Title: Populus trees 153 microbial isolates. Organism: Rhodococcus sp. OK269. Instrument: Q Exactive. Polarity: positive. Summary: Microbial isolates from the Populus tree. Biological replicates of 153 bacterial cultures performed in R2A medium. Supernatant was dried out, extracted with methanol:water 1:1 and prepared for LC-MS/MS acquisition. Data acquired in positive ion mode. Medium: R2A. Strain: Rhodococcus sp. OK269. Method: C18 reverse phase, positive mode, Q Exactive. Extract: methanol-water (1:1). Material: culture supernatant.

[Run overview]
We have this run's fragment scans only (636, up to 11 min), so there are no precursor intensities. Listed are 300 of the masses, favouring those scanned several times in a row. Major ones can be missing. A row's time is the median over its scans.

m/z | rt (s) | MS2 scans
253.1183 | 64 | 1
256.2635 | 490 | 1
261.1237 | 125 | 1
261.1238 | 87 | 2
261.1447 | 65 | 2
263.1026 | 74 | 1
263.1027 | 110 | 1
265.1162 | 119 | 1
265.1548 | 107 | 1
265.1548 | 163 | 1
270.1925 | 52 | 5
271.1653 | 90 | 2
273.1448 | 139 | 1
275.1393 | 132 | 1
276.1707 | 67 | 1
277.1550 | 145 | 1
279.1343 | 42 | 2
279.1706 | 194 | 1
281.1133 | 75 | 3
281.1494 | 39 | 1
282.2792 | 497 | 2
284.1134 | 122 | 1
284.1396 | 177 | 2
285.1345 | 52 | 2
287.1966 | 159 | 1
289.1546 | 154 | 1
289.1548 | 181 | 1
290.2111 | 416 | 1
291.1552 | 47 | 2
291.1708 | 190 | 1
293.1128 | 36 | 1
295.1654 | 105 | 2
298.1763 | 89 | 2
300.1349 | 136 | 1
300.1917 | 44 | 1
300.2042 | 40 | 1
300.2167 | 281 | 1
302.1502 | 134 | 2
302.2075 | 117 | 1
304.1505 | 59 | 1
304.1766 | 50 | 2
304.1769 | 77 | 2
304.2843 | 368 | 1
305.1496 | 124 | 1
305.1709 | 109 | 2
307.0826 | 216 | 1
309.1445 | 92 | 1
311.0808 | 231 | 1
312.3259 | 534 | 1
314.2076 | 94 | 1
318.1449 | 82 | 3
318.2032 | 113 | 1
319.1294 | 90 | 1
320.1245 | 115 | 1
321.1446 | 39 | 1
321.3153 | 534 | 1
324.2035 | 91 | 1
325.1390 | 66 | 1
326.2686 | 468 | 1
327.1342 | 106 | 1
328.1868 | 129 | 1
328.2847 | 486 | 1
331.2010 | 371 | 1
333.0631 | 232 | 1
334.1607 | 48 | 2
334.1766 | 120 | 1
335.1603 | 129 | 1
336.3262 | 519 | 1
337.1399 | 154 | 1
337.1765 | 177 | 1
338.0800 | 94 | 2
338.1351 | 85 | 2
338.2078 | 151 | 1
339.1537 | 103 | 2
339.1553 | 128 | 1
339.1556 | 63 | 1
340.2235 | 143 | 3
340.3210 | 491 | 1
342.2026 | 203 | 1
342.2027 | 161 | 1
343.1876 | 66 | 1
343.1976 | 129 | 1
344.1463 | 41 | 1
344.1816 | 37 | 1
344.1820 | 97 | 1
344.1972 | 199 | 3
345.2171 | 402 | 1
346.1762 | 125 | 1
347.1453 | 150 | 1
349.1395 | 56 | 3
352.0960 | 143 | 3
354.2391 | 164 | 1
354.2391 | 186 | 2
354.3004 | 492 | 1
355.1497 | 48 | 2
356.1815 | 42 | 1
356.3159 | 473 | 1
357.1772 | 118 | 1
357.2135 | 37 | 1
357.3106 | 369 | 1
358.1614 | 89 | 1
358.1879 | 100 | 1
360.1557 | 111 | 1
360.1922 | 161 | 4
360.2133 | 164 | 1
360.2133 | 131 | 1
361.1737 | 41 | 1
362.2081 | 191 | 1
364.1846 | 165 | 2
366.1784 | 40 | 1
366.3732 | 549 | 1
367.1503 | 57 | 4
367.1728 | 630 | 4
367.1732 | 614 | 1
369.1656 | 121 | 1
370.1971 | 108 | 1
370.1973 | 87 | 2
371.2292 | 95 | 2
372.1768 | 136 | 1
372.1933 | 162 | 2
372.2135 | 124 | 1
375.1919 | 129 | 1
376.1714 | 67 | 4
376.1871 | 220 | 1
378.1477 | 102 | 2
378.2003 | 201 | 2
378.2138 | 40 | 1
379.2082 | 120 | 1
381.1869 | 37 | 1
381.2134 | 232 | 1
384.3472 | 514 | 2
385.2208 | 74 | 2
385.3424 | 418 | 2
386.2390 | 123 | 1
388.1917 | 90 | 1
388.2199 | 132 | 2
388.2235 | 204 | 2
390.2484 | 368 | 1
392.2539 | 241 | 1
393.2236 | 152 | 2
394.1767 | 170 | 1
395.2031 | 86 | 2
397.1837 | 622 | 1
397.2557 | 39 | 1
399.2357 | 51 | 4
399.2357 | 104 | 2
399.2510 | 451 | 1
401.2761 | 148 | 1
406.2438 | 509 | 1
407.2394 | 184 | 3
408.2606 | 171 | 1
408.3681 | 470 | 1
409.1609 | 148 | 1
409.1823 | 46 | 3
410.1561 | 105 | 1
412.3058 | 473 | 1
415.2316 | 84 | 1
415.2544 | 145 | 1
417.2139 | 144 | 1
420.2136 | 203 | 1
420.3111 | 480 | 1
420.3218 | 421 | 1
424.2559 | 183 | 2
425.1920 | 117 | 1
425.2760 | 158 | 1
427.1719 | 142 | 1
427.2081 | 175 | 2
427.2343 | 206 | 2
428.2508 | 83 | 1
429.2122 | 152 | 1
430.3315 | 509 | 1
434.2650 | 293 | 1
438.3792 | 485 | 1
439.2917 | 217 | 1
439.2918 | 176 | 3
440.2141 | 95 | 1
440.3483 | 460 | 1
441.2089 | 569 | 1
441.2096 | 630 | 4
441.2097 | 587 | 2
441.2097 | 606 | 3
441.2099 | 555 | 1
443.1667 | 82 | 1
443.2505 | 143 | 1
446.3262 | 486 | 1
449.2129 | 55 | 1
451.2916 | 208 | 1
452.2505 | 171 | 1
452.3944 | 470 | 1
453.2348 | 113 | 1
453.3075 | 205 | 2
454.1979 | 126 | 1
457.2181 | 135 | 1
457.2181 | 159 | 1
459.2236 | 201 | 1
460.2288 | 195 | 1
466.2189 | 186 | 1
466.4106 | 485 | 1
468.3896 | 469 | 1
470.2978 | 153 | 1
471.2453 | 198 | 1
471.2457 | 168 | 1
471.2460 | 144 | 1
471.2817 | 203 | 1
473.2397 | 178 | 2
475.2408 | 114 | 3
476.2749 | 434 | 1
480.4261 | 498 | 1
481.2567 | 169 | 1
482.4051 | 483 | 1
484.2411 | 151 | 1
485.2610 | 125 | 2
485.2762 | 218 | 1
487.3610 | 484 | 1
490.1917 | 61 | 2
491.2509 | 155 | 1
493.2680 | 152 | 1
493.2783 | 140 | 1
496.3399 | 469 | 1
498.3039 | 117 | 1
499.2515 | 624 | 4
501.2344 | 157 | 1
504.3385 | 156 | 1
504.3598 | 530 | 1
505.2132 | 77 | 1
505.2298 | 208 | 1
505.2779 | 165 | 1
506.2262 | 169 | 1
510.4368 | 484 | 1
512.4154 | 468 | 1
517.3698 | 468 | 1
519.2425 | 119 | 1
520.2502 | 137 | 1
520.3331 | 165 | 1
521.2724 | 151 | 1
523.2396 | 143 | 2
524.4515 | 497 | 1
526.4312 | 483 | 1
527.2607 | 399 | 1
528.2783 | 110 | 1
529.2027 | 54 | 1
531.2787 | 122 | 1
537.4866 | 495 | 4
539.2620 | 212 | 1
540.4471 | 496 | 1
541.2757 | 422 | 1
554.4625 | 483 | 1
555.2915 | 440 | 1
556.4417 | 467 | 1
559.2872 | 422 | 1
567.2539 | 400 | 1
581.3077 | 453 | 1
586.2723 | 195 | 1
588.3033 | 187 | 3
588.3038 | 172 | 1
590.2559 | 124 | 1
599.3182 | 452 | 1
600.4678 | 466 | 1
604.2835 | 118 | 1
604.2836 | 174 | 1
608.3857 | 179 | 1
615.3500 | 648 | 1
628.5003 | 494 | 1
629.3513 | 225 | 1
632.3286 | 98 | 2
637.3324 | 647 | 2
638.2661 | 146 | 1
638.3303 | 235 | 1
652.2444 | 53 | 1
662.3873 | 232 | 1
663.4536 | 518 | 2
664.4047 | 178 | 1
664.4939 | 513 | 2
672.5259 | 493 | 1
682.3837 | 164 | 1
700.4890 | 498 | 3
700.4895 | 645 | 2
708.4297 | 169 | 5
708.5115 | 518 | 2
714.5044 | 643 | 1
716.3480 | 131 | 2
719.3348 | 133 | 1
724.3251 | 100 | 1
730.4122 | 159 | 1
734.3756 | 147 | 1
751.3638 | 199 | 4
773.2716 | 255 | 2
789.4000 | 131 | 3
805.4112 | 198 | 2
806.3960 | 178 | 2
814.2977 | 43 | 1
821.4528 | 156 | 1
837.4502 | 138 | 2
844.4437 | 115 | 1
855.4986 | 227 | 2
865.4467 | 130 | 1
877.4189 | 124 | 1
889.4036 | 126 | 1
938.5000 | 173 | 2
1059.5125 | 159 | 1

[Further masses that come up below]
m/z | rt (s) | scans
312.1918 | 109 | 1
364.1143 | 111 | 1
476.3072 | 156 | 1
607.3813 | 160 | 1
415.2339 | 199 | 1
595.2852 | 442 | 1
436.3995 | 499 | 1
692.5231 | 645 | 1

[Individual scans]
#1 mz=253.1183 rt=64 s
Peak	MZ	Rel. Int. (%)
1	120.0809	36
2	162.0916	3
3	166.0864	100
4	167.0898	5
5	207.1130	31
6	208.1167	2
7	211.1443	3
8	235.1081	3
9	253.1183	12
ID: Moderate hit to Ser-phe, NC(CO)C(=O)NC(Cc1ccccc1)C(=O)O; C12H16N2O4 as [M+H]+. The formula is firmer than the structure.
Peak formulas, by exact mass: 253.1183: precursor; 235.1081: C12H15N2O3+ (H2O lost); 207.1130: C11H15N2O2+ (CH2O2 lost); 166.0864: C9H12NO2+ (C3H5NO2 lost); 162.0916: C10H12NO+ (C2H5NO3 lost)

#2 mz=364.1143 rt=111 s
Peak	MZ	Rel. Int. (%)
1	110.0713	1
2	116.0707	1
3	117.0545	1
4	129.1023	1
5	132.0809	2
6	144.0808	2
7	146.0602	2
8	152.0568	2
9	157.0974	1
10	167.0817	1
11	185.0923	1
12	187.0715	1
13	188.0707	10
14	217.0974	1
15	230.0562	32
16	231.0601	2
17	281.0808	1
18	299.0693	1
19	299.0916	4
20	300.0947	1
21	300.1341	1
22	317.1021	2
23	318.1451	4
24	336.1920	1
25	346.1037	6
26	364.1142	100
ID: Likely 7,8-Didemethyl-8-hydroxy-5-deazariboflavin, O=c1nc2n(CC(O)C(O)C(O)CO)c3cc(O)ccc3cc-2c(=O)[nH]1 (C16H17N3O7, [M+H]+). Estimated probability 0.82.
Peak formulas, by exact mass: 364.1142: precursor; 346.1037: C16H16N3O6+ (H2O lost); 230.0562: C11H8N3O3+; 188.0707: C11H10NO2+; 157.0974: C7H13N2O2+; 146.0602: C9H8NO+; 144.0808: C10H10N+; 132.0809: C9H10N+; 129.1023: C6H13N2O+
Possible structures for C16H17N3O7 [M+H]+ (probability): 7,8-Didemethyl-8-hydroxy-5-deazariboflavin, O=c1nc2n(CC(O)C(O)C(O)CO)c3cc(O)ccc3cc-2c(=O)[nH]1: 0.82; none of these: 0.18

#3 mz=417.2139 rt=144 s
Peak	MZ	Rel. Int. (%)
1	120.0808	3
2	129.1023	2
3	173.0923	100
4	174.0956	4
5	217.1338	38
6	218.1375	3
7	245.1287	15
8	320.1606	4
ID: Tentatively O=C(O)CNC(=O)C1CCCN1C(=O)C(Cc1ccccc1)NC(=O)C1CCCN1 or a related isomer (C21H28N4O5, [M+H]+). Estimated probability 0.52.
Peak formulas, by exact mass: 320.1606: C16H22N3O4+ (C5H7NO lost); 245.1287: C14H17N2O2+; 217.1338: C13H17N2O+; 173.0923: C7H13N2O3+

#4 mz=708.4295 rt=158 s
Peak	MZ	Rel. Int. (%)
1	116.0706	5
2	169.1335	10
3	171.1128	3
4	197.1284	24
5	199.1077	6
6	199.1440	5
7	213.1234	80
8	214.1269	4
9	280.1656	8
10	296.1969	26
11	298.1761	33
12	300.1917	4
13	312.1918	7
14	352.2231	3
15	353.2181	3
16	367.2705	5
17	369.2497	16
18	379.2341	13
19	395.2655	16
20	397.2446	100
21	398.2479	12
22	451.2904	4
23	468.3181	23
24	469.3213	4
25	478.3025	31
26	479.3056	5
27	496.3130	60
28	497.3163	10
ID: Likely CC(C)C(NC(=O)C(NC(=O)C1CCCN1C(=O)C(N)C(C)O)C(C)C)C(=O)NC(C(=O)N1CCCC1C(=O)N1CCCC1C(=O)O)C(C)C or a close isomer (C34H57N7O9, [M+H]+). Estimated probability 0.80.
Peak formulas, by exact mass: 496.3130: C24H42N5O6+; 312.1918: C15H26N3O4+; 300.1917: C14H26N3O4+; 298.1761: C14H24N3O4+; 296.1969: C15H26N3O3+; 280.1656: C14H22N3O3+; 213.1234: C10H17N2O3+; 199.1440: C10H19N2O2+; 199.1077: C9H15N2O3+; 197.1284: C10H17N2O2+; 169.1335: C9H17N2O+; 116.0706: C5H10NO2+

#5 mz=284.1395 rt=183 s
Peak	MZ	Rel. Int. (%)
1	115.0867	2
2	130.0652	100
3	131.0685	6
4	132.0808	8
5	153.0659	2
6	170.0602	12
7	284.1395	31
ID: cyclo(L-Trp-L-Pro), C16H17N3O2, [M+H]+, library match (level 2). SMILES c1ccc2c(CC3NC(=O)C4CCCN4C3=O)c[nH]c2c1.
Peak formulas, by exact mass: 284.1395: precursor; 170.0602: C11H8NO+; 153.0659: C7H9N2O2+; 132.0808: C9H10N+; 130.0652: C9H8N+ indolylmethyl (quinolinium); 115.0867: C5H11N2O+

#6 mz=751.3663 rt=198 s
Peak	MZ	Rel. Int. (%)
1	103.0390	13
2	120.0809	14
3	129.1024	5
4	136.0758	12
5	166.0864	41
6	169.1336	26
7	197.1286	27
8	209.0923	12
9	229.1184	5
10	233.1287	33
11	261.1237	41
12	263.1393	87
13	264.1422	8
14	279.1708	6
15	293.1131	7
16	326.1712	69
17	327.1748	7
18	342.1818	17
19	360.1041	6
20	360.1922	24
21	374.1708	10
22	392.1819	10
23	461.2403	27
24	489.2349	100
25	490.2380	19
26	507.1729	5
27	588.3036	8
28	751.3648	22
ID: Likely CC(C)C(NC(=O)C1CCCN1C(=O)C(N)Cc1ccc(O)cc1)C(=O)NC(CCC(=O)O)C(=O)N1CCCC1C(=O)NC(Cc1ccccc1)C(=O)O or a close isomer (C38H50N6O10, [M+H]+). Estimated probability 0.78.
Peak formulas, by exact mass: 751.3648: precursor; 588.3036: C29H42N5O8+; 507.1729: C22H27N4O10+; 489.2349: C24H33N4O7+; 461.2403: C23H33N4O6+; 392.1819: C19H26N3O6+; 374.1708: C19H24N3O5+; 360.1922: C19H26N3O4+; 360.1041: C13H18N3O9+; 342.1818: C19H24N3O3+; 326.1712: C15H24N3O5+; 293.1131: C14H17N2O5+; 279.1708: C15H23N2O3+; 263.1393: C14H19N2O3+; 261.1237: C14H17N2O3+; 233.1287: C13H17N2O2+; 229.1184: C10H17N2O4+; 209.0923: C10H13N2O3+; 197.1286: C10H17N2O2+; 169.1336: C9H17N2O+; 166.0864: C9H12NO2+; 136.0758: C8H10NO+; 129.1024: C6H13N2O+; 103.0390: C4H7O3+

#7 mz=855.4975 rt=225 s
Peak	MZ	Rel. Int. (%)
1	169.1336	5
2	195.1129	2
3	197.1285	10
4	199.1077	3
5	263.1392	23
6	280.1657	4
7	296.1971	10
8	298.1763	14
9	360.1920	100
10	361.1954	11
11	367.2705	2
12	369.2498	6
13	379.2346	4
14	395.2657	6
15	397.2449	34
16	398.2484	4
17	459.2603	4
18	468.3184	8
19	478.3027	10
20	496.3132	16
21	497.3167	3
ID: Tentatively CC(C)C(NC(=O)C(NC(=O)C1CCCN1C(=O)C(N)C(C)O)C(C)C)C(=O)NC(C(=O)N1CCCC1C(=O)N1CCCC1C(=O)NC(Cc1ccccc1)C(=O)O)C(C)C or a related isomer (C43H66N8O10, [M+H]+). Estimated probability 0.63.
Peak formulas, by exact mass: 298.1763: C14H24N3O4+; 296.1971: C15H26N3O3+; 263.1392: C14H19N2O3+; 197.1285: C10H17N2O2+; 169.1336: C9H17N2O+

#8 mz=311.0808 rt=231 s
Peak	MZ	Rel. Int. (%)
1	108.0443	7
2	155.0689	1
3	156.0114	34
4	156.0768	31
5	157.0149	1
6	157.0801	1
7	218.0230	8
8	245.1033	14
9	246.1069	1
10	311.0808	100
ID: Level 2: Sulfadimethoxine | C12H14N4O4S | [M+H]+ | COc1cc(NS(=O)(=O)c2ccc(N)cc2)nc(OC)n1.
Peak formulas, by exact mass: 311.0808: precursor; 245.1033: C12H13N4O2+ (H2O2S lost); 218.0230: C6H8N3O4S+ (C6H7N lost); 156.0768: C6H10N3O2+; 156.0114: C6H6NO2S+; 108.0443: C6H6NO+

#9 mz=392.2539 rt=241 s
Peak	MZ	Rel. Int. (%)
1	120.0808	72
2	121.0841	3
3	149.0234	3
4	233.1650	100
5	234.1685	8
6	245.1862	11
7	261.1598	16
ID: Tentatively Phe-Leu-Leu, CC(C)CC(NC(=O)C(CC(C)C)NC(=O)C(N)Cc1ccccc1)C(=O)O or a related isomer (C21H33N3O4, [M+H]+). Estimated probability 0.53.
Peak formulas, by exact mass: 261.1598: C15H21N2O2+; 245.1862: C12H25N2O3+; 233.1650: C14H21N2O+
Possible structures for C21H33N3O4 [M+H]+ (probability): Phe-Leu-Leu, CC(C)CC(NC(=O)C(CC(C)C)NC(=O)C(N)Cc1ccccc1)C(=O)O: 0.34; Phe-Leu-Ile, CCC(C)C(NC(=O)C(CC(C)C)NC(=O)C(N)Cc1ccccc1)C(=O)O: 0.14; Phe-Ile-Leu, CCC(C)C(NC(=O)C(N)Cc1ccccc1)C(=O)NC(CC(C)C)C(=O)O: 0.08; Phe-Ile-Ile, CCC(C)C(NC(=O)C(NC(=O)C(N)Cc1ccccc1)C(C)CC)C(=O)O: 0.05; none of these: 0.39

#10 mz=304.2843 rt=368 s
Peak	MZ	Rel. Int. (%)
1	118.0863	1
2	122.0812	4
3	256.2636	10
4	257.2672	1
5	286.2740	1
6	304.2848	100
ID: Tentatively N,N-bis(2-hydroxyethyl)tridecan-1-amine oxide, CCCCCCCCCCCCC[N+]([O-])(CCO)CCO or a related isomer (C17H37NO3, [M+H]+). Estimated probability 0.69. Likely class: Organonitrogen compounds.
Peak formulas, by exact mass: 304.2848: precursor; 286.2740: C17H36NO2+ (H2O lost); 256.2636: C16H34NO+ (CH4O2 lost); 122.0812: C4H12NO3+; 118.0863: C5H12NO2+

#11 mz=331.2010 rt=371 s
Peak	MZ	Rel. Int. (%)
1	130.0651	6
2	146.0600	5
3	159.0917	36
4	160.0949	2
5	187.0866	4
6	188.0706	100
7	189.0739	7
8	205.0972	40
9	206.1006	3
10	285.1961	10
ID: Putatively Trp-C8:0 (C19H26N2O3, [M+H]+): CCCCCCCC(=O)NC(Cc1c[nH]c2ccccc12)C(=O)O Isomers are not excluded.
Peak formulas, by exact mass: 285.1961: C18H25N2O+ (CH2O2 lost); 205.0972: C11H13N2O2+; 188.0706: C11H10NO2+; 187.0866: C11H11N2O+; 159.0917: C10H11N2+ tryptophan immonium; 146.0600: C9H8NO+; 130.0651: C9H8N+ indolylmethyl (quinolinium)

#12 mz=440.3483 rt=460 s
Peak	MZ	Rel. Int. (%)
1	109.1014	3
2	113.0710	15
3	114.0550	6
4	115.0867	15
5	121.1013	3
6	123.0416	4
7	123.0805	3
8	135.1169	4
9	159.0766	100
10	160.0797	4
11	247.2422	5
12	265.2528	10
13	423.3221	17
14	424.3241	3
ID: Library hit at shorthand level: FA 18:1 amide of citrulline | C24H45N3O4 | [M+H]+.
Peak formulas, by exact mass: 423.3221: C24H43N2O4+ (NH3 lost); 265.2528: C18H33O+; 247.2422: C18H31+; 159.0766: C6H11N2O3+; 135.1169: C10H15+; 121.1013: C9H13+; 115.0867: C5H11N2O+; 114.0550: C5H8NO2+; 113.0710: C5H9N2O+; 109.1014: C8H13+

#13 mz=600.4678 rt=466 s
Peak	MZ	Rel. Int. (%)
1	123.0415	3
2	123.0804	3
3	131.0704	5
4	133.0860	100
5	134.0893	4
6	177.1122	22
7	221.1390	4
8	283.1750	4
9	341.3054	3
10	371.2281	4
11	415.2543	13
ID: Likely Polidocanol, CCCCCCCCCCCCOCCOCCOCCOCCOCCOCCOCCOCCOCCO or a close isomer (C30H62O10, [M+NH4]+). Estimated probability 0.76. Likely class: Organooxygen compounds.
Peak formulas, by exact mass: 415.2543: C18H39O10+; 221.1390: C10H21O5+; 177.1122: C8H17O4+; 133.0860: C6H13O3+; 131.0704: C6H11O3+

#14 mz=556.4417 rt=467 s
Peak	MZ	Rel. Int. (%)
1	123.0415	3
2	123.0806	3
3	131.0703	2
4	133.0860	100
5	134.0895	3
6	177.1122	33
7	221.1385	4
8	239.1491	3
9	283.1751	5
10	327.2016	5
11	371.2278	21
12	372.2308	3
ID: Tentatively Octaethylene glycol monododecyl ether, CCCCCCCCCCCCOCCOCCOCCOCCOCCOCCOCCOCCO or a related isomer (C28H58O9, [M+NH4]+). Estimated probability 0.68. Likely class: Organooxygen compounds.
Peak formulas, by exact mass: 371.2278: C16H35O9+; 327.2016: C14H31O8+; 283.1751: C12H27O7+; 177.1122: C8H17O4+; 133.0860: C6H13O3+

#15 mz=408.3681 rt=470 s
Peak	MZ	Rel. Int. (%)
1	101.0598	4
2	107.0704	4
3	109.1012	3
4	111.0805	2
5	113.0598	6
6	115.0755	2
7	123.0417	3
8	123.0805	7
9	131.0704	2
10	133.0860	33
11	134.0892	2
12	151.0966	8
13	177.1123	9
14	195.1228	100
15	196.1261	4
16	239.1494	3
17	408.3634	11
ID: Tentatively 2-[2-[2-(2-tetradecoxyethoxy)ethoxy]ethoxy]ethanol, CCCCCCCCCCCCCCOCCOCCOCCOCCO or a related isomer (C22H46O5, [M+NH4]+). Estimated probability 0.69.
Peak formulas, by exact mass: 195.1228: C8H19O5+; 151.0966: C6H15O4+; 123.0805: C8H11O+; 113.0598: C6H9O2+; 101.0598: C5H9O2+

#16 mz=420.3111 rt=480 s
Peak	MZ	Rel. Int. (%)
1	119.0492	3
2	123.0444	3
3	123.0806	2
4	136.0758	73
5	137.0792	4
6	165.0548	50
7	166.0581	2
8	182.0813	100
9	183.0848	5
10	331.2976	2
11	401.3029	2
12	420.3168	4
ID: Neutral formula C25H41NO4 ([M+H]+); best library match Tyr-C16:0, SMILES CCCCCCCCCCCCCCCC(=O)NC(Cc1ccc(O)cc1)C(=O)O. Branching and double-bond position are not determined by this spectrum.
Peak formulas, by exact mass: 182.0813: C9H12NO3+; 165.0548: C9H9O3+; 136.0758: C8H10NO+; 123.0444: C7H7O2+; 119.0492: C8H7O+

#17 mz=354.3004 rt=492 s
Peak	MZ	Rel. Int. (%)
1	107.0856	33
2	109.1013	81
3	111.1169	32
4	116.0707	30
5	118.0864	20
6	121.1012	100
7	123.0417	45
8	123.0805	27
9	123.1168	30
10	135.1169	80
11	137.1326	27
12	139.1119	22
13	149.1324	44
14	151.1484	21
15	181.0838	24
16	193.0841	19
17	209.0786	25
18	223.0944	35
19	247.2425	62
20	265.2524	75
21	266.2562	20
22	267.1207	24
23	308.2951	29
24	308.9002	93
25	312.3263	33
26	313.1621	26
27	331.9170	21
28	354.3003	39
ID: A weak lead: FA 18:1 amide of alanine, C21H39NO3, [M+H]+. Estimated probability 0.56.
Peak formulas, by exact mass: 354.3003: precursor; 308.2951: C20H38NO+ (CH2O2 lost); 265.2524: C18H33O+ (C3H7NO2 lost); 247.2425: C18H31+; 151.1484: C11H19+; 149.1324: C11H17+; 139.1119: C9H15O+; 137.1326: C10H17+; 135.1169: C10H15+; 123.1168: C9H15+; 123.0805: C8H11O+; 121.1012: C9H13+; 118.0864: C5H12NO2+; 116.0707: C5H10NO2+; 111.1169: C8H15+; 109.1013: C8H13+; 107.0856: C8H11+

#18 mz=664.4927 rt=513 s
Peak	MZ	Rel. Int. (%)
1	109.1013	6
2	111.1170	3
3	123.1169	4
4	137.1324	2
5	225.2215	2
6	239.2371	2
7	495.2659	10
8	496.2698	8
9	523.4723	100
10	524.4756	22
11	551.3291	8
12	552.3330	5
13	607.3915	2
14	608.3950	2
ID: [M+H]+ of PE 30:0, C35H70NO8P (rule-based lipid annotation).
Peak formulas, by exact mass: 523.4723: C33H63O4+; 123.1169: C9H15+; 109.1013: C8H13+

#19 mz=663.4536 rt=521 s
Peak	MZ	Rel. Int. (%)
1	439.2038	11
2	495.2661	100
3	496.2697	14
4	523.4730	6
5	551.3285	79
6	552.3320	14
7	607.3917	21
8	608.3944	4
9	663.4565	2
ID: [M+H]+ of Tris(2,4-di-tert-butylphenyl)phosphate (C42H63O4P); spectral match. CC(C)(C)c1ccc(OP(=O)(Oc2ccc(C(C)(C)C)cc2C(C)(C)C)Oc2ccc(C(C)(C)C)cc2C(C)(C)C)c(C(C)(C)C)c1.
Peak formulas, by exact mass: 663.4565: precursor; 607.3917: C38H56O4P+ (C4H8 lost); 551.3285: C34H48O4P+; 495.2661: C30H40O4P+; 439.2038: C26H32O4P+

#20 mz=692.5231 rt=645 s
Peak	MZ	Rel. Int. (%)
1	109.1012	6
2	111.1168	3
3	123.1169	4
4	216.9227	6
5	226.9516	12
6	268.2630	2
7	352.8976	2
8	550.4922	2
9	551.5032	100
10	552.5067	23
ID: [M+H]+ of PE 32:0, C37H74NO8P (rule-based lipid annotation). Only the total of carbons and double bonds is known.
Peak formulas, by exact mass: 551.5032: C35H67O4+; 123.1169: C9H15+; 109.1012: C8H13+

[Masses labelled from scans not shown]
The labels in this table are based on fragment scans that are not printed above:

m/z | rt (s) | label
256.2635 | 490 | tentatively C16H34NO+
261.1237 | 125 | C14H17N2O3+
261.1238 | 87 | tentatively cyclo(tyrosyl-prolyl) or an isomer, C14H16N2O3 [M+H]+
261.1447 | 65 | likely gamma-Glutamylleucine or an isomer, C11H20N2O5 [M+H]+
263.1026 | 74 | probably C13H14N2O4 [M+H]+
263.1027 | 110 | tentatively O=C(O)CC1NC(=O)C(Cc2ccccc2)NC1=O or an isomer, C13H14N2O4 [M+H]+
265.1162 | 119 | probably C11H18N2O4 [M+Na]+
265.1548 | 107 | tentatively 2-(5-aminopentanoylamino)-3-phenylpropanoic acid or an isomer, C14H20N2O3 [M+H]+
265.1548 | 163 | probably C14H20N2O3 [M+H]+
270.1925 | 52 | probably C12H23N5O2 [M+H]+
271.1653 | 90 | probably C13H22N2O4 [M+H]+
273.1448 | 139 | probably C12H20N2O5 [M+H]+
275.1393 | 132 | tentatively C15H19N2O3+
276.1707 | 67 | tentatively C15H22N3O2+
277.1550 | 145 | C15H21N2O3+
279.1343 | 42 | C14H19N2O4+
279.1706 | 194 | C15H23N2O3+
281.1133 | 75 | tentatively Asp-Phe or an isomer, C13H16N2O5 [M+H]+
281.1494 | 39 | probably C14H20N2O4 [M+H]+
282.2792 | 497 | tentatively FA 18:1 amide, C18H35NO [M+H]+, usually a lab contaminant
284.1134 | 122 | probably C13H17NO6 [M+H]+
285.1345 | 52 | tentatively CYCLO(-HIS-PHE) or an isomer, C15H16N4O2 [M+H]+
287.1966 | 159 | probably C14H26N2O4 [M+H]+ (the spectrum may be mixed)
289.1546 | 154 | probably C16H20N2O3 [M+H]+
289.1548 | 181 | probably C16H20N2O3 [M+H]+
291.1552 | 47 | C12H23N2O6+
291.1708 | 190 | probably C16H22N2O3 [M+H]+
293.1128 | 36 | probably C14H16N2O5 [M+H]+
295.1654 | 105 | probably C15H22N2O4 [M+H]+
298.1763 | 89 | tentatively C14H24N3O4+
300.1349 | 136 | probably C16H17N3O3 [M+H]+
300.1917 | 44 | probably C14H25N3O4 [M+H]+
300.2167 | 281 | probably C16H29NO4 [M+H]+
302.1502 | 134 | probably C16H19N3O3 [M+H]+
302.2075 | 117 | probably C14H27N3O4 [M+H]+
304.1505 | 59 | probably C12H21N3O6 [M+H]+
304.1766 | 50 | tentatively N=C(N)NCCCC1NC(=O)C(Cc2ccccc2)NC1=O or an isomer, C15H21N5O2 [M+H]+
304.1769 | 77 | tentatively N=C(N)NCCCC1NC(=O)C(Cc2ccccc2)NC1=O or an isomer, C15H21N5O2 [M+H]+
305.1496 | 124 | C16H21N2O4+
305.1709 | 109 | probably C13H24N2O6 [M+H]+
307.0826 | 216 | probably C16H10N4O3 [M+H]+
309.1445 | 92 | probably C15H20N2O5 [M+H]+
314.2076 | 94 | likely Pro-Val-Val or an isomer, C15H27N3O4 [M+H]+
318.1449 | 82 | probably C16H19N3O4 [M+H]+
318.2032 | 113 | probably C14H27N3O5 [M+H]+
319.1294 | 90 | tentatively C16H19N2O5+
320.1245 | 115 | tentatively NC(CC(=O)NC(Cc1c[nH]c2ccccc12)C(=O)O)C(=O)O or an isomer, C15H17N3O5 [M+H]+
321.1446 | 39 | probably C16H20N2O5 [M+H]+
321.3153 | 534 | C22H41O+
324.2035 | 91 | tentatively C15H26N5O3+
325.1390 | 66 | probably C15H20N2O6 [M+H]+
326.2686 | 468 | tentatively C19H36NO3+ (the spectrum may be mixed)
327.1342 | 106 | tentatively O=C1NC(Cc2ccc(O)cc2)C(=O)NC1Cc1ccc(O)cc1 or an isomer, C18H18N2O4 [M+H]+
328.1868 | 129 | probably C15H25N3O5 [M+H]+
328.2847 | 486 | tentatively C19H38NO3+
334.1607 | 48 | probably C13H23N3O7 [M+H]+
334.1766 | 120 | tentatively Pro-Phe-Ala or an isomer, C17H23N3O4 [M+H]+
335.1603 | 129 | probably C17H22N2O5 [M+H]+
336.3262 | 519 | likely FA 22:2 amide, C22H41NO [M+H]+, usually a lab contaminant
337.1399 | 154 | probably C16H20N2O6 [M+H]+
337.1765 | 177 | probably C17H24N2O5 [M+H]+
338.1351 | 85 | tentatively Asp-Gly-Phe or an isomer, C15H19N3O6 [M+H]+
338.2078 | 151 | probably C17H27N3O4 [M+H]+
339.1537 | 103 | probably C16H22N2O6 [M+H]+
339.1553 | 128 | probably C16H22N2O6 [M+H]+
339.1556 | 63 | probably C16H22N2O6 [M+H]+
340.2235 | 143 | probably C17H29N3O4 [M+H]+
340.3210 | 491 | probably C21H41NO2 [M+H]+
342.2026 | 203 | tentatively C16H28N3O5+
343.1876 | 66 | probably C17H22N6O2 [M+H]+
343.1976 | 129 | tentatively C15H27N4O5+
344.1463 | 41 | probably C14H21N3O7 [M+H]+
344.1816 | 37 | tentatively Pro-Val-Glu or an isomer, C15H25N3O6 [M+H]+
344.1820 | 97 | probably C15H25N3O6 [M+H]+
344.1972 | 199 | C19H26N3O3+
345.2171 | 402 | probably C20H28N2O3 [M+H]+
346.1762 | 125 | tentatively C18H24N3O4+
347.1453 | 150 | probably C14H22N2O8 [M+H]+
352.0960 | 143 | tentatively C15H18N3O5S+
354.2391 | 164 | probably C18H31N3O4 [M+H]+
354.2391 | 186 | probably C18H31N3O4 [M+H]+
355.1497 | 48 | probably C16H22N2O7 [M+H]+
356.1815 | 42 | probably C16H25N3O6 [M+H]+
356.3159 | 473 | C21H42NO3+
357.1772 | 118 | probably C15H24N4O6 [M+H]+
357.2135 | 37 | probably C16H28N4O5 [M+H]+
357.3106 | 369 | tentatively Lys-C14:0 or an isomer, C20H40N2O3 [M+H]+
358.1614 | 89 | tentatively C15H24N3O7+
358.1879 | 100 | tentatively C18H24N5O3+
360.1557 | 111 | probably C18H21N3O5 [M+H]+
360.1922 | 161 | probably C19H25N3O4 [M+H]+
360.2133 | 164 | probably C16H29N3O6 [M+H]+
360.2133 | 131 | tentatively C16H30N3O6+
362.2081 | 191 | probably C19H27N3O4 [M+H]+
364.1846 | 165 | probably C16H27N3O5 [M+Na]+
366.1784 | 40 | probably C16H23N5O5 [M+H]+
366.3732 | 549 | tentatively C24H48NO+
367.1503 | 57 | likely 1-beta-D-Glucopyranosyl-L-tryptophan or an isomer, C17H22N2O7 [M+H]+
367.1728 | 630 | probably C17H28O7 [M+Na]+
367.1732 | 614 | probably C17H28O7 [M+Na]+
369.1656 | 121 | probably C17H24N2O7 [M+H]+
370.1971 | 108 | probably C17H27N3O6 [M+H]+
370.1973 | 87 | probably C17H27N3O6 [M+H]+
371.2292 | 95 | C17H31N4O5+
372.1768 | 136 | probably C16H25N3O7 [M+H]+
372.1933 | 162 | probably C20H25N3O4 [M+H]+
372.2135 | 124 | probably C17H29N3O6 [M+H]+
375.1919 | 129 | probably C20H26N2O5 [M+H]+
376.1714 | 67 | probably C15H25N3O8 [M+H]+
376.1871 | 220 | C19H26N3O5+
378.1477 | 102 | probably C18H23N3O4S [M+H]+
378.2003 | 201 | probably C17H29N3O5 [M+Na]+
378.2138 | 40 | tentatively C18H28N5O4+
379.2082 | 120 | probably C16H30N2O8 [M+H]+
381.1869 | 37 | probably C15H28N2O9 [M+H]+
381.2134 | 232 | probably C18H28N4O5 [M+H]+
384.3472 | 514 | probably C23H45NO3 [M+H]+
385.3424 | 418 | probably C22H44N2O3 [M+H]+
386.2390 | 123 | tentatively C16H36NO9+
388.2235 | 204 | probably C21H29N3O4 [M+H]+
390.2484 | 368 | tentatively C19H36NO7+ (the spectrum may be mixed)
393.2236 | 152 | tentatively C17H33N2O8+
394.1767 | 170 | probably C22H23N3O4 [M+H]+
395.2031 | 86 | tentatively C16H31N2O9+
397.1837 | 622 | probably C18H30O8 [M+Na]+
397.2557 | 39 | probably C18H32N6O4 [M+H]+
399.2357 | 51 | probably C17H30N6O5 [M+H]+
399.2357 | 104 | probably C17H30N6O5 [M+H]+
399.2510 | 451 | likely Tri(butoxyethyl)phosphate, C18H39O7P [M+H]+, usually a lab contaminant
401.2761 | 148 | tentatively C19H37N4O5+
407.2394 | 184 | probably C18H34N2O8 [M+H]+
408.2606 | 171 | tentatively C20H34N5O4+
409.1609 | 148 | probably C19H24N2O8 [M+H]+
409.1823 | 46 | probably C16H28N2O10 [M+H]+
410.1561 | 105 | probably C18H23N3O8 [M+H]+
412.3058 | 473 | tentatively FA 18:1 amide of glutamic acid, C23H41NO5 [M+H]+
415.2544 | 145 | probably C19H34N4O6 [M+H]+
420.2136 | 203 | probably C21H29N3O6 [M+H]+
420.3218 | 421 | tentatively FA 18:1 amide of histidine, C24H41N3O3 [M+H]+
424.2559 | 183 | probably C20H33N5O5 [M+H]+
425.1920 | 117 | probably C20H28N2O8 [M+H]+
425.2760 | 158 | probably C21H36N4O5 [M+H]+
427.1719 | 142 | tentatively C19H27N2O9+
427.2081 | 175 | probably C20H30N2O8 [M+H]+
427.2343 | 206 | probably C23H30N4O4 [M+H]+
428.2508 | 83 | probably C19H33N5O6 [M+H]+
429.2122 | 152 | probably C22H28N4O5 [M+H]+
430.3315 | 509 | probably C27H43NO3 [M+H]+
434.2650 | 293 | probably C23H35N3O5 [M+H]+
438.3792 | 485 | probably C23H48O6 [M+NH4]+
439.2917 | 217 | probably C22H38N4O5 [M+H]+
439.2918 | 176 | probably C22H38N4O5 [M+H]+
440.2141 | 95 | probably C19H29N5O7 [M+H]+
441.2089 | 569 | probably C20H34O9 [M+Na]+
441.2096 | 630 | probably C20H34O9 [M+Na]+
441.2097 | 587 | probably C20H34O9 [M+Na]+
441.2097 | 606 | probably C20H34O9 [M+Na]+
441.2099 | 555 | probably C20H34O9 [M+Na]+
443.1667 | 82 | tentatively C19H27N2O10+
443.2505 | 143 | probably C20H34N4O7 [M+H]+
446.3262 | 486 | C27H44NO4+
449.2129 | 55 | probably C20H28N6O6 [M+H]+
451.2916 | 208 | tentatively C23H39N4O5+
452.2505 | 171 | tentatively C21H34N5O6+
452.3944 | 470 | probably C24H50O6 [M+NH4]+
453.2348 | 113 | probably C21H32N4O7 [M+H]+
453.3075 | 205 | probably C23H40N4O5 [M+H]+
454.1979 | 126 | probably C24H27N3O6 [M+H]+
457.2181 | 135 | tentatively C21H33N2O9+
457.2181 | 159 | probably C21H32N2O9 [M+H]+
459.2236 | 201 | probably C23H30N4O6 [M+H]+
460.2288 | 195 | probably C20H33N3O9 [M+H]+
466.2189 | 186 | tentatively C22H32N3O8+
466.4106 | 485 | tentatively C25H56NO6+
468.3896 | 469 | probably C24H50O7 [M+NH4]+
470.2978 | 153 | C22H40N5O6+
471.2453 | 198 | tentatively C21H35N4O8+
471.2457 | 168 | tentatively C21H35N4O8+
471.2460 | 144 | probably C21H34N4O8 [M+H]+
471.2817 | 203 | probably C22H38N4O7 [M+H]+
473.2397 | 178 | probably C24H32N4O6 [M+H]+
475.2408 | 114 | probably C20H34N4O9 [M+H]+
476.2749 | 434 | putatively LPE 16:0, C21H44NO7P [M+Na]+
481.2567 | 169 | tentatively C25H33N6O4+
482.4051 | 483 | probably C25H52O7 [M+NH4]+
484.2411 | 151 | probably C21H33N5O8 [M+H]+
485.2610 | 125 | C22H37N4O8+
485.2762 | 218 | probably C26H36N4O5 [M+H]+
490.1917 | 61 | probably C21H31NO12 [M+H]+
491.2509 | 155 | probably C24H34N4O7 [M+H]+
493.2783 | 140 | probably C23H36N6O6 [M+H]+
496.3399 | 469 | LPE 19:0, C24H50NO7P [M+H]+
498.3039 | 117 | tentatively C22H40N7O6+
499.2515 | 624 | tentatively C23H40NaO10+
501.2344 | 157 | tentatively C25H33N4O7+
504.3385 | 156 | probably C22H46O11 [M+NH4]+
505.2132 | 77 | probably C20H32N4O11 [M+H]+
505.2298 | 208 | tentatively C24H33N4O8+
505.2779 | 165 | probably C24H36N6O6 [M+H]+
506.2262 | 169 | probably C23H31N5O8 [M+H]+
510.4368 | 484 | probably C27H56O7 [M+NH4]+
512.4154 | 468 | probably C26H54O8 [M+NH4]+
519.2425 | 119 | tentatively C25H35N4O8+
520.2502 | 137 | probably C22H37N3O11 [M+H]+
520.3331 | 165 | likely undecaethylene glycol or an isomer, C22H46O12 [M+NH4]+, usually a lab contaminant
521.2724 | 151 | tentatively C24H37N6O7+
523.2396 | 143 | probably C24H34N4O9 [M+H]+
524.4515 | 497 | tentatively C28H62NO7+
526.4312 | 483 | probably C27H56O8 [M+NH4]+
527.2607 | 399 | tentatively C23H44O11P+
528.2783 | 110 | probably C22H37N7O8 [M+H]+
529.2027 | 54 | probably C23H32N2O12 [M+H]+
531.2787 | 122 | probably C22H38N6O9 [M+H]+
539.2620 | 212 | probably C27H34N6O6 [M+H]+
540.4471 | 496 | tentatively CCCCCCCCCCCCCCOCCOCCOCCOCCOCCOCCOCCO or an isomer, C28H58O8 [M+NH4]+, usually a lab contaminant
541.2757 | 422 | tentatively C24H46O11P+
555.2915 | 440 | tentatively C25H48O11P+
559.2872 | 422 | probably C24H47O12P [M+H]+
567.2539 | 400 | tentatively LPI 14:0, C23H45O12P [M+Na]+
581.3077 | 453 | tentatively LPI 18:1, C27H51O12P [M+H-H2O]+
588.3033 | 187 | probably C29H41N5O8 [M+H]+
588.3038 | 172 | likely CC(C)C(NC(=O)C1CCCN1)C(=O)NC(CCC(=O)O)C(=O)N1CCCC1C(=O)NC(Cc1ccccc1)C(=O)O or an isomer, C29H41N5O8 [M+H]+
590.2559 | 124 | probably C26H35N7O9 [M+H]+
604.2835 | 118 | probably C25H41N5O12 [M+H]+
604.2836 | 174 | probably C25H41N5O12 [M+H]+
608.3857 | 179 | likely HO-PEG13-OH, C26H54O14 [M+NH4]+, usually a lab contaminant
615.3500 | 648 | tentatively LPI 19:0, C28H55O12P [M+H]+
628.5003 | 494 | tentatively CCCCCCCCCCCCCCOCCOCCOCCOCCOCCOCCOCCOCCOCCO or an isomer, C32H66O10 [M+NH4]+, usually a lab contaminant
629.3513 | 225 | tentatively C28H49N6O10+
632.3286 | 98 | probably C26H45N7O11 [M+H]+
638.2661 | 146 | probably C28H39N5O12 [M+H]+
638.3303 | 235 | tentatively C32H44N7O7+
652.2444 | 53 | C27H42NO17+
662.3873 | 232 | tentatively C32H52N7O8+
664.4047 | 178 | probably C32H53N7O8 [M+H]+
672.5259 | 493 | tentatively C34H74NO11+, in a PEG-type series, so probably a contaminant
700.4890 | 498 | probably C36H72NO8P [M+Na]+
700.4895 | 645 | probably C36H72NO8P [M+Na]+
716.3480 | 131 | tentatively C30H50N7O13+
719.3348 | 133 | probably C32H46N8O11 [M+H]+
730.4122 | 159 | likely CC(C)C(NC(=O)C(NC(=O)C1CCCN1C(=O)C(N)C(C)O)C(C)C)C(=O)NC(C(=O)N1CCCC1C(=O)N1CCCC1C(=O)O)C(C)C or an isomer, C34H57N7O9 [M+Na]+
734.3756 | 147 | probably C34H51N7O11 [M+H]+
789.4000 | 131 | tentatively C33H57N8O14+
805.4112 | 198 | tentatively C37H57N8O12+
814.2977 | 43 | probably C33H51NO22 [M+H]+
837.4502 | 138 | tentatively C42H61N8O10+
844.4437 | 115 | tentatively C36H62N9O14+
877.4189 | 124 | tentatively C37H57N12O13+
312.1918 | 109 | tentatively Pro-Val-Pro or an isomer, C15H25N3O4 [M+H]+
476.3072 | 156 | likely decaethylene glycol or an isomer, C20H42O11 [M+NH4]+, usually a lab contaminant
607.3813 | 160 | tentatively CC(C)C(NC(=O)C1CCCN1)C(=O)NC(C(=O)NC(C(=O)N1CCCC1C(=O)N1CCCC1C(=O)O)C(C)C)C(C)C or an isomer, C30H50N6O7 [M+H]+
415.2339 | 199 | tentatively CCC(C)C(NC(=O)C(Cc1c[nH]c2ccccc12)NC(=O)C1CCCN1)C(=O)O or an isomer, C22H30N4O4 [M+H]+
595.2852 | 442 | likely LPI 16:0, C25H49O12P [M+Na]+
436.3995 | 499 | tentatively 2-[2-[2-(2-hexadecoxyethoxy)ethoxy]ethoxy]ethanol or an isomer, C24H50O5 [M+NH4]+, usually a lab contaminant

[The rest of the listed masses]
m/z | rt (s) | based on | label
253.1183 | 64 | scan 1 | tentatively Ser-phe or an isomer, C12H16N2O4 [M+H]+
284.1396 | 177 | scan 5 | putatively cyclo(L-Trp-L-Pro), C16H17N3O2 [M+H]+
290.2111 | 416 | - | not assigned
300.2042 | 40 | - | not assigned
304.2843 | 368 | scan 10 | tentatively N,N-bis(2-hydroxyethyl)tridecan-1-amine oxide or an isomer, C17H37NO3 [M+H]+, usually a lab contaminant
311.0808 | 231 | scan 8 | putatively Sulfadimethoxine, C12H14N4O4S [M+H]+, often an added standard
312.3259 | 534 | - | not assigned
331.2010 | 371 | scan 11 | putatively Trp-C8:0, C19H26N2O3 [M+H]+
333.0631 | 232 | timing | probably [M+Na]+ of the molecule that gives 311.0808 (putatively Sulfadimethoxine), often an added standard
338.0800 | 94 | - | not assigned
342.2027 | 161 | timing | probably [M+H]+ of the molecule that gives 364.1846 (C16H27N3O5)
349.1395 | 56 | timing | probably [M+H-H2O]+ of the molecule that gives 367.1503 (likely 1-beta-D-Glucopyranosyl-L-tryptophan or an isomer)
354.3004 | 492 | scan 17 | tentatively FA 18:1 amide of alanine, C21H39NO3 [M+H]+
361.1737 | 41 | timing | probably [M+NH4]+ of the molecule that gives 344.1463 (C14H21N3O7)
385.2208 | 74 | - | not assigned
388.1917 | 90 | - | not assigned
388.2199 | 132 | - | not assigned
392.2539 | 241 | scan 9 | tentatively Phe-Leu-Leu or an isomer, C21H33N3O4 [M+H]+
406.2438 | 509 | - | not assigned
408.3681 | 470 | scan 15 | tentatively 2-[2-[2-(2-tetradecoxyethoxy)ethoxy]ethoxy]ethanol or an isomer, C22H46O5 [M+NH4]+, usually a lab contaminant
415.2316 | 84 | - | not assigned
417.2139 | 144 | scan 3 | tentatively O=C(O)CNC(=O)C1CCCN1C(=O)C(Cc1ccccc1)NC(=O)C1CCCN1 or an isomer, C21H28N4O5 [M+H]+
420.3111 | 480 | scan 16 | putatively Tyr-C16:0 or an isomer, C25H41NO4 [M+H]+
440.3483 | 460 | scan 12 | putatively FA 18:1 amide of citrulline, C24H45N3O4 [M+H]+
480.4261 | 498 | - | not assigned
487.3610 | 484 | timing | probably [M+Na]+ of the molecule that gives 482.4051 (C25H52O7)
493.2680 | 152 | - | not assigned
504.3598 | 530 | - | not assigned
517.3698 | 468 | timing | probably [M+Na]+ of the molecule that gives 512.4154 (C26H54O8)
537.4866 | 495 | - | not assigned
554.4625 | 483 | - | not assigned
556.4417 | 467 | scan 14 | tentatively Octaethylene glycol monododecyl ether or an isomer, C28H58O9 [M+NH4]+, usually a lab contaminant
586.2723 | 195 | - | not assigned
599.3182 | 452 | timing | probably [M+H]+ of the molecule that gives 581.3077 (tentatively LPI 18:1)
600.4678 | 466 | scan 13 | likely Polidocanol or an isomer, C30H62O10 [M+NH4]+, usually a lab contaminant
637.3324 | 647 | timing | probably [M+Na]+ of the molecule that gives 615.3500 (tentatively LPI 19:0)
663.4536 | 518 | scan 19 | putatively Tris(2,4-di-tert-butylphenyl)phosphate, C42H63O4P [M+H]+, usually a lab contaminant
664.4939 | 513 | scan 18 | PE 30:0, C35H70NO8P [M+H]+
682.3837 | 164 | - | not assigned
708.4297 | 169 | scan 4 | likely CC(C)C(NC(=O)C(NC(=O)C1CCCN1C(=O)C(N)C(C)O)C(C)C)C(=O)NC(C(=O)N1CCCC1C(=O)N1CCCC1C(=O)O)C(C)C or an isomer, C34H57N7O9 [M+H]+
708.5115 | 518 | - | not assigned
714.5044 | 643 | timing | probably [M+Na]+ of the molecule that gives 692.5231 (PE 32:0)
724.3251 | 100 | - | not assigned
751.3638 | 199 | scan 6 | likely CC(C)C(NC(=O)C1CCCN1C(=O)C(N)Cc1ccc(O)cc1)C(=O)NC(CCC(=O)O)C(=O)N1CCCC1C(=O)NC(Cc1ccccc1)C(=O)O or an isomer, C38H50N6O10 [M+H]+
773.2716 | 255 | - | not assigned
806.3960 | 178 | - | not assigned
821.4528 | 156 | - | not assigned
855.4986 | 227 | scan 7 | tentatively CC(C)C(NC(=O)C(NC(=O)C1CCCN1C(=O)C(N)C(C)O)C(C)C)C(=O)NC(C(=O)N1CCCC1C(=O)N1CCCC1C(=O)NC(Cc1ccccc1)C(=O)O)C(C)C or an isomer, C43H66N8O10 [M+H]+
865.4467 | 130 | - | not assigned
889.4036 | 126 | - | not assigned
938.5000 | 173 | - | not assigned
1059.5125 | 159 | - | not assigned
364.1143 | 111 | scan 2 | likely 7,8-Didemethyl-8-hydroxy-5-deazariboflavin, C16H17N3O7 [M+H]+
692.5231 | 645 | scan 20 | PE 32:0, C37H74NO8P [M+H]+

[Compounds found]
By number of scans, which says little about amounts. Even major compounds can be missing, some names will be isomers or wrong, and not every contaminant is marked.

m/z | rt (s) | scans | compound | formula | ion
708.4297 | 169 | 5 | likely CC(C)C(NC(=O)C(NC(=O)C1CCCN1C(=O)C(N)C(C)O)C(C)C)C(=O)NC(C(=O)N1CCCC1C(=O)N1CCCC1C(=O)O)C(C)C or an isomer | C34H57N7O9 | [M+H]+
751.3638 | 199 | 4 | likely CC(C)C(NC(=O)C1CCCN1C(=O)C(N)Cc1ccc(O)cc1)C(=O)NC(CCC(=O)O)C(=O)N1CCCC1C(=O)NC(Cc1ccccc1)C(=O)O or an isomer | C38H50N6O10 | [M+H]+
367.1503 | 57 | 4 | likely 1-beta-D-Glucopyranosyl-L-tryptophan or an isomer | C17H22N2O7 | [M+H]+
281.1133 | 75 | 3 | tentatively Asp-Phe or an isomer | C13H16N2O5 | [M+H]+
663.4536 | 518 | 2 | putatively Tris(2,4-di-tert-butylphenyl)phosphate, usually a lab contaminant | C42H63O4P | [M+H]+
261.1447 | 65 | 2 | likely gamma-Glutamylleucine or an isomer | C11H20N2O5 | [M+H]+
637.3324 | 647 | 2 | tentatively LPI 19:0 | C28H55O12P | probably [M+Na]+
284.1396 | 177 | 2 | putatively cyclo(L-Trp-L-Pro) | C16H17N3O2 | [M+H]+
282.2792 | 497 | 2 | tentatively FA 18:1 amide, usually a lab contaminant | C18H35NO | [M+H]+
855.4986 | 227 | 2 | tentatively CC(C)C(NC(=O)C(NC(=O)C1CCCN1C(=O)C(N)C(C)O)C(C)C)C(=O)NC(C(=O)N1CCCC1C(=O)N1CCCC1C(=O)NC(Cc1ccccc1)C(=O)O)C(C)C or an isomer | C43H66N8O10 | [M+H]+
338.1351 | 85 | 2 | tentatively Asp-Gly-Phe or an isomer | C15H19N3O6 | [M+H]+
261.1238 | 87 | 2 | tentatively cyclo(tyrosyl-prolyl) or an isomer | C14H16N2O3 | [M+H]+
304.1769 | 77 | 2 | tentatively N=C(N)NCCCC1NC(=O)C(Cc2ccccc2)NC1=O or an isomer | C15H21N5O2 | [M+H]+
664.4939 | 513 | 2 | PE 30:0 | C35H70NO8P | [M+H]+
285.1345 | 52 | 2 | tentatively CYCLO(-HIS-PHE) or an isomer | C15H16N4O2 | [M+H]+
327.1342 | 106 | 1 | tentatively O=C1NC(Cc2ccc(O)cc2)C(=O)NC1Cc1ccc(O)cc1 or an isomer | C18H18N2O4 | [M+H]+
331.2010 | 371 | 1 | putatively Trp-C8:0 | C19H26N2O3 | [M+H]+
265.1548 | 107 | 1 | tentatively 2-(5-aminopentanoylamino)-3-phenylpropanoic acid or an isomer | C14H20N2O3 | [M+H]+
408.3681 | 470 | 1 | tentatively 2-[2-[2-(2-tetradecoxyethoxy)ethoxy]ethoxy]ethanol or an isomer, usually a lab contaminant | C22H46O5 | [M+NH4]+
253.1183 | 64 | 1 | tentatively Ser-phe or an isomer | C12H16N2O4 | [M+H]+
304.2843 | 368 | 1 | tentatively N,N-bis(2-hydroxyethyl)tridecan-1-amine oxide or an isomer, usually a lab contaminant | C17H37NO3 | [M+H]+
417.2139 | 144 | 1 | tentatively O=C(O)CNC(=O)C1CCCN1C(=O)C(Cc1ccccc1)NC(=O)C1CCCN1 or an isomer | C21H28N4O5 | [M+H]+
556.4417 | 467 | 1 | tentatively Octaethylene glycol monododecyl ether or an isomer, usually a lab contaminant | C28H58O9 | [M+NH4]+
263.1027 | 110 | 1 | tentatively O=C(O)CC1NC(=O)C(Cc2ccccc2)NC1=O or an isomer | C13H14N2O4 | [M+H]+
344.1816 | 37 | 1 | tentatively Pro-Val-Glu or an isomer | C15H25N3O6 | [M+H]+
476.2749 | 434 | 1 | putatively LPE 16:0 | C21H44NO7P | [M+Na]+
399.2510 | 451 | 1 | likely Tri(butoxyethyl)phosphate, usually a lab contaminant | C18H39O7P | [M+H]+
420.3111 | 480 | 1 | putatively Tyr-C16:0 or an isomer | C25H41NO4 | [M+H]+
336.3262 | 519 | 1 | likely FA 22:2 amide, usually a lab contaminant | C22H41NO | [M+H]+
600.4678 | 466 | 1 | likely Polidocanol or an isomer, usually a lab contaminant | C30H62O10 | [M+NH4]+
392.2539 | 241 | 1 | tentatively Phe-Leu-Leu or an isomer | C21H33N3O4 | [M+H]+
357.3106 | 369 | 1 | tentatively Lys-C14:0 or an isomer | C20H40N2O3 | [M+H]+
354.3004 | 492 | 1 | tentatively FA 18:1 amide of alanine | C21H39NO3 | [M+H]+
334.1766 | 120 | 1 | tentatively Pro-Phe-Ala or an isomer | C17H23N3O4 | [M+H]+
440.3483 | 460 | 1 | putatively FA 18:1 amide of citrulline | C24H45N3O4 | [M+H]+
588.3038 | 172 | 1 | likely CC(C)C(NC(=O)C1CCCN1)C(=O)NC(CCC(=O)O)C(=O)N1CCCC1C(=O)NC(Cc1ccccc1)C(=O)O or an isomer | C29H41N5O8 | [M+H]+
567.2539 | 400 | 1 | tentatively LPI 14:0 | C23H45O12P | [M+Na]+
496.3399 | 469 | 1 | LPE 19:0 | C24H50NO7P | [M+H]+
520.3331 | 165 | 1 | likely undecaethylene glycol or an isomer, usually a lab contaminant | C22H46O12 | [M+NH4]+
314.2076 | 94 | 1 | likely Pro-Val-Val or an isomer | C15H27N3O4 | [M+H]+
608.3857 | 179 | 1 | likely HO-PEG13-OH, usually a lab contaminant | C26H54O14 | [M+NH4]+
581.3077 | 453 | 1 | tentatively LPI 18:1 | C27H51O12P | [M+H-H2O]+
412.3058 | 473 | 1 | tentatively FA 18:1 amide of glutamic acid | C23H41NO5 | [M+H]+
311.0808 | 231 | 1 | putatively Sulfadimethoxine, often an added standard | C12H14N4O4S | [M+H]+
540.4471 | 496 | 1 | tentatively CCCCCCCCCCCCCCOCCOCCOCCOCCOCCOCCOCCO or an isomer, usually a lab contaminant | C28H58O8 | [M+NH4]+
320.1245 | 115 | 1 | tentatively NC(CC(=O)NC(Cc1c[nH]c2ccccc12)C(=O)O)C(=O)O or an isomer | C15H17N3O5 | [M+H]+
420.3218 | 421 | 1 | tentatively FA 18:1 amide of histidine | C24H41N3O3 | [M+H]+
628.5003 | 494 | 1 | tentatively CCCCCCCCCCCCCCOCCOCCOCCOCCOCCOCCOCCOCCOCCO or an isomer, usually a lab contaminant | C32H66O10 | [M+NH4]+
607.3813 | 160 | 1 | tentatively CC(C)C(NC(=O)C1CCCN1)C(=O)NC(C(=O)NC(C(=O)N1CCCC1C(=O)N1CCCC1C(=O)O)C(C)C)C(C)C or an isomer | C30H50N6O7 | [M+H]+
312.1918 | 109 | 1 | tentatively Pro-Val-Pro or an isomer | C15H25N3O4 | [M+H]+
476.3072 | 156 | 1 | likely decaethylene glycol or an isomer, usually a lab contaminant | C20H42O11 | [M+NH4]+
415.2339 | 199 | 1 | tentatively CCC(C)C(NC(=O)C(Cc1c[nH]c2ccccc12)NC(=O)C1CCCN1)C(=O)O or an isomer | C22H30N4O4 | [M+H]+
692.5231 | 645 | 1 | PE 32:0 | C37H74NO8P | [M+H]+
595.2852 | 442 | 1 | likely LPI 16:0 | C25H49O12P | [M+Na]+
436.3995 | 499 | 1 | tentatively 2-[2-[2-(2-hexadecoxyethoxy)ethoxy]ethoxy]ethanol or an isomer, usually a lab contaminant | C24H50O5 | [M+NH4]+
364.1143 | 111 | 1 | likely 7,8-Didemethyl-8-hydroxy-5-deazariboflavin | C16H17N3O7 | [M+H]+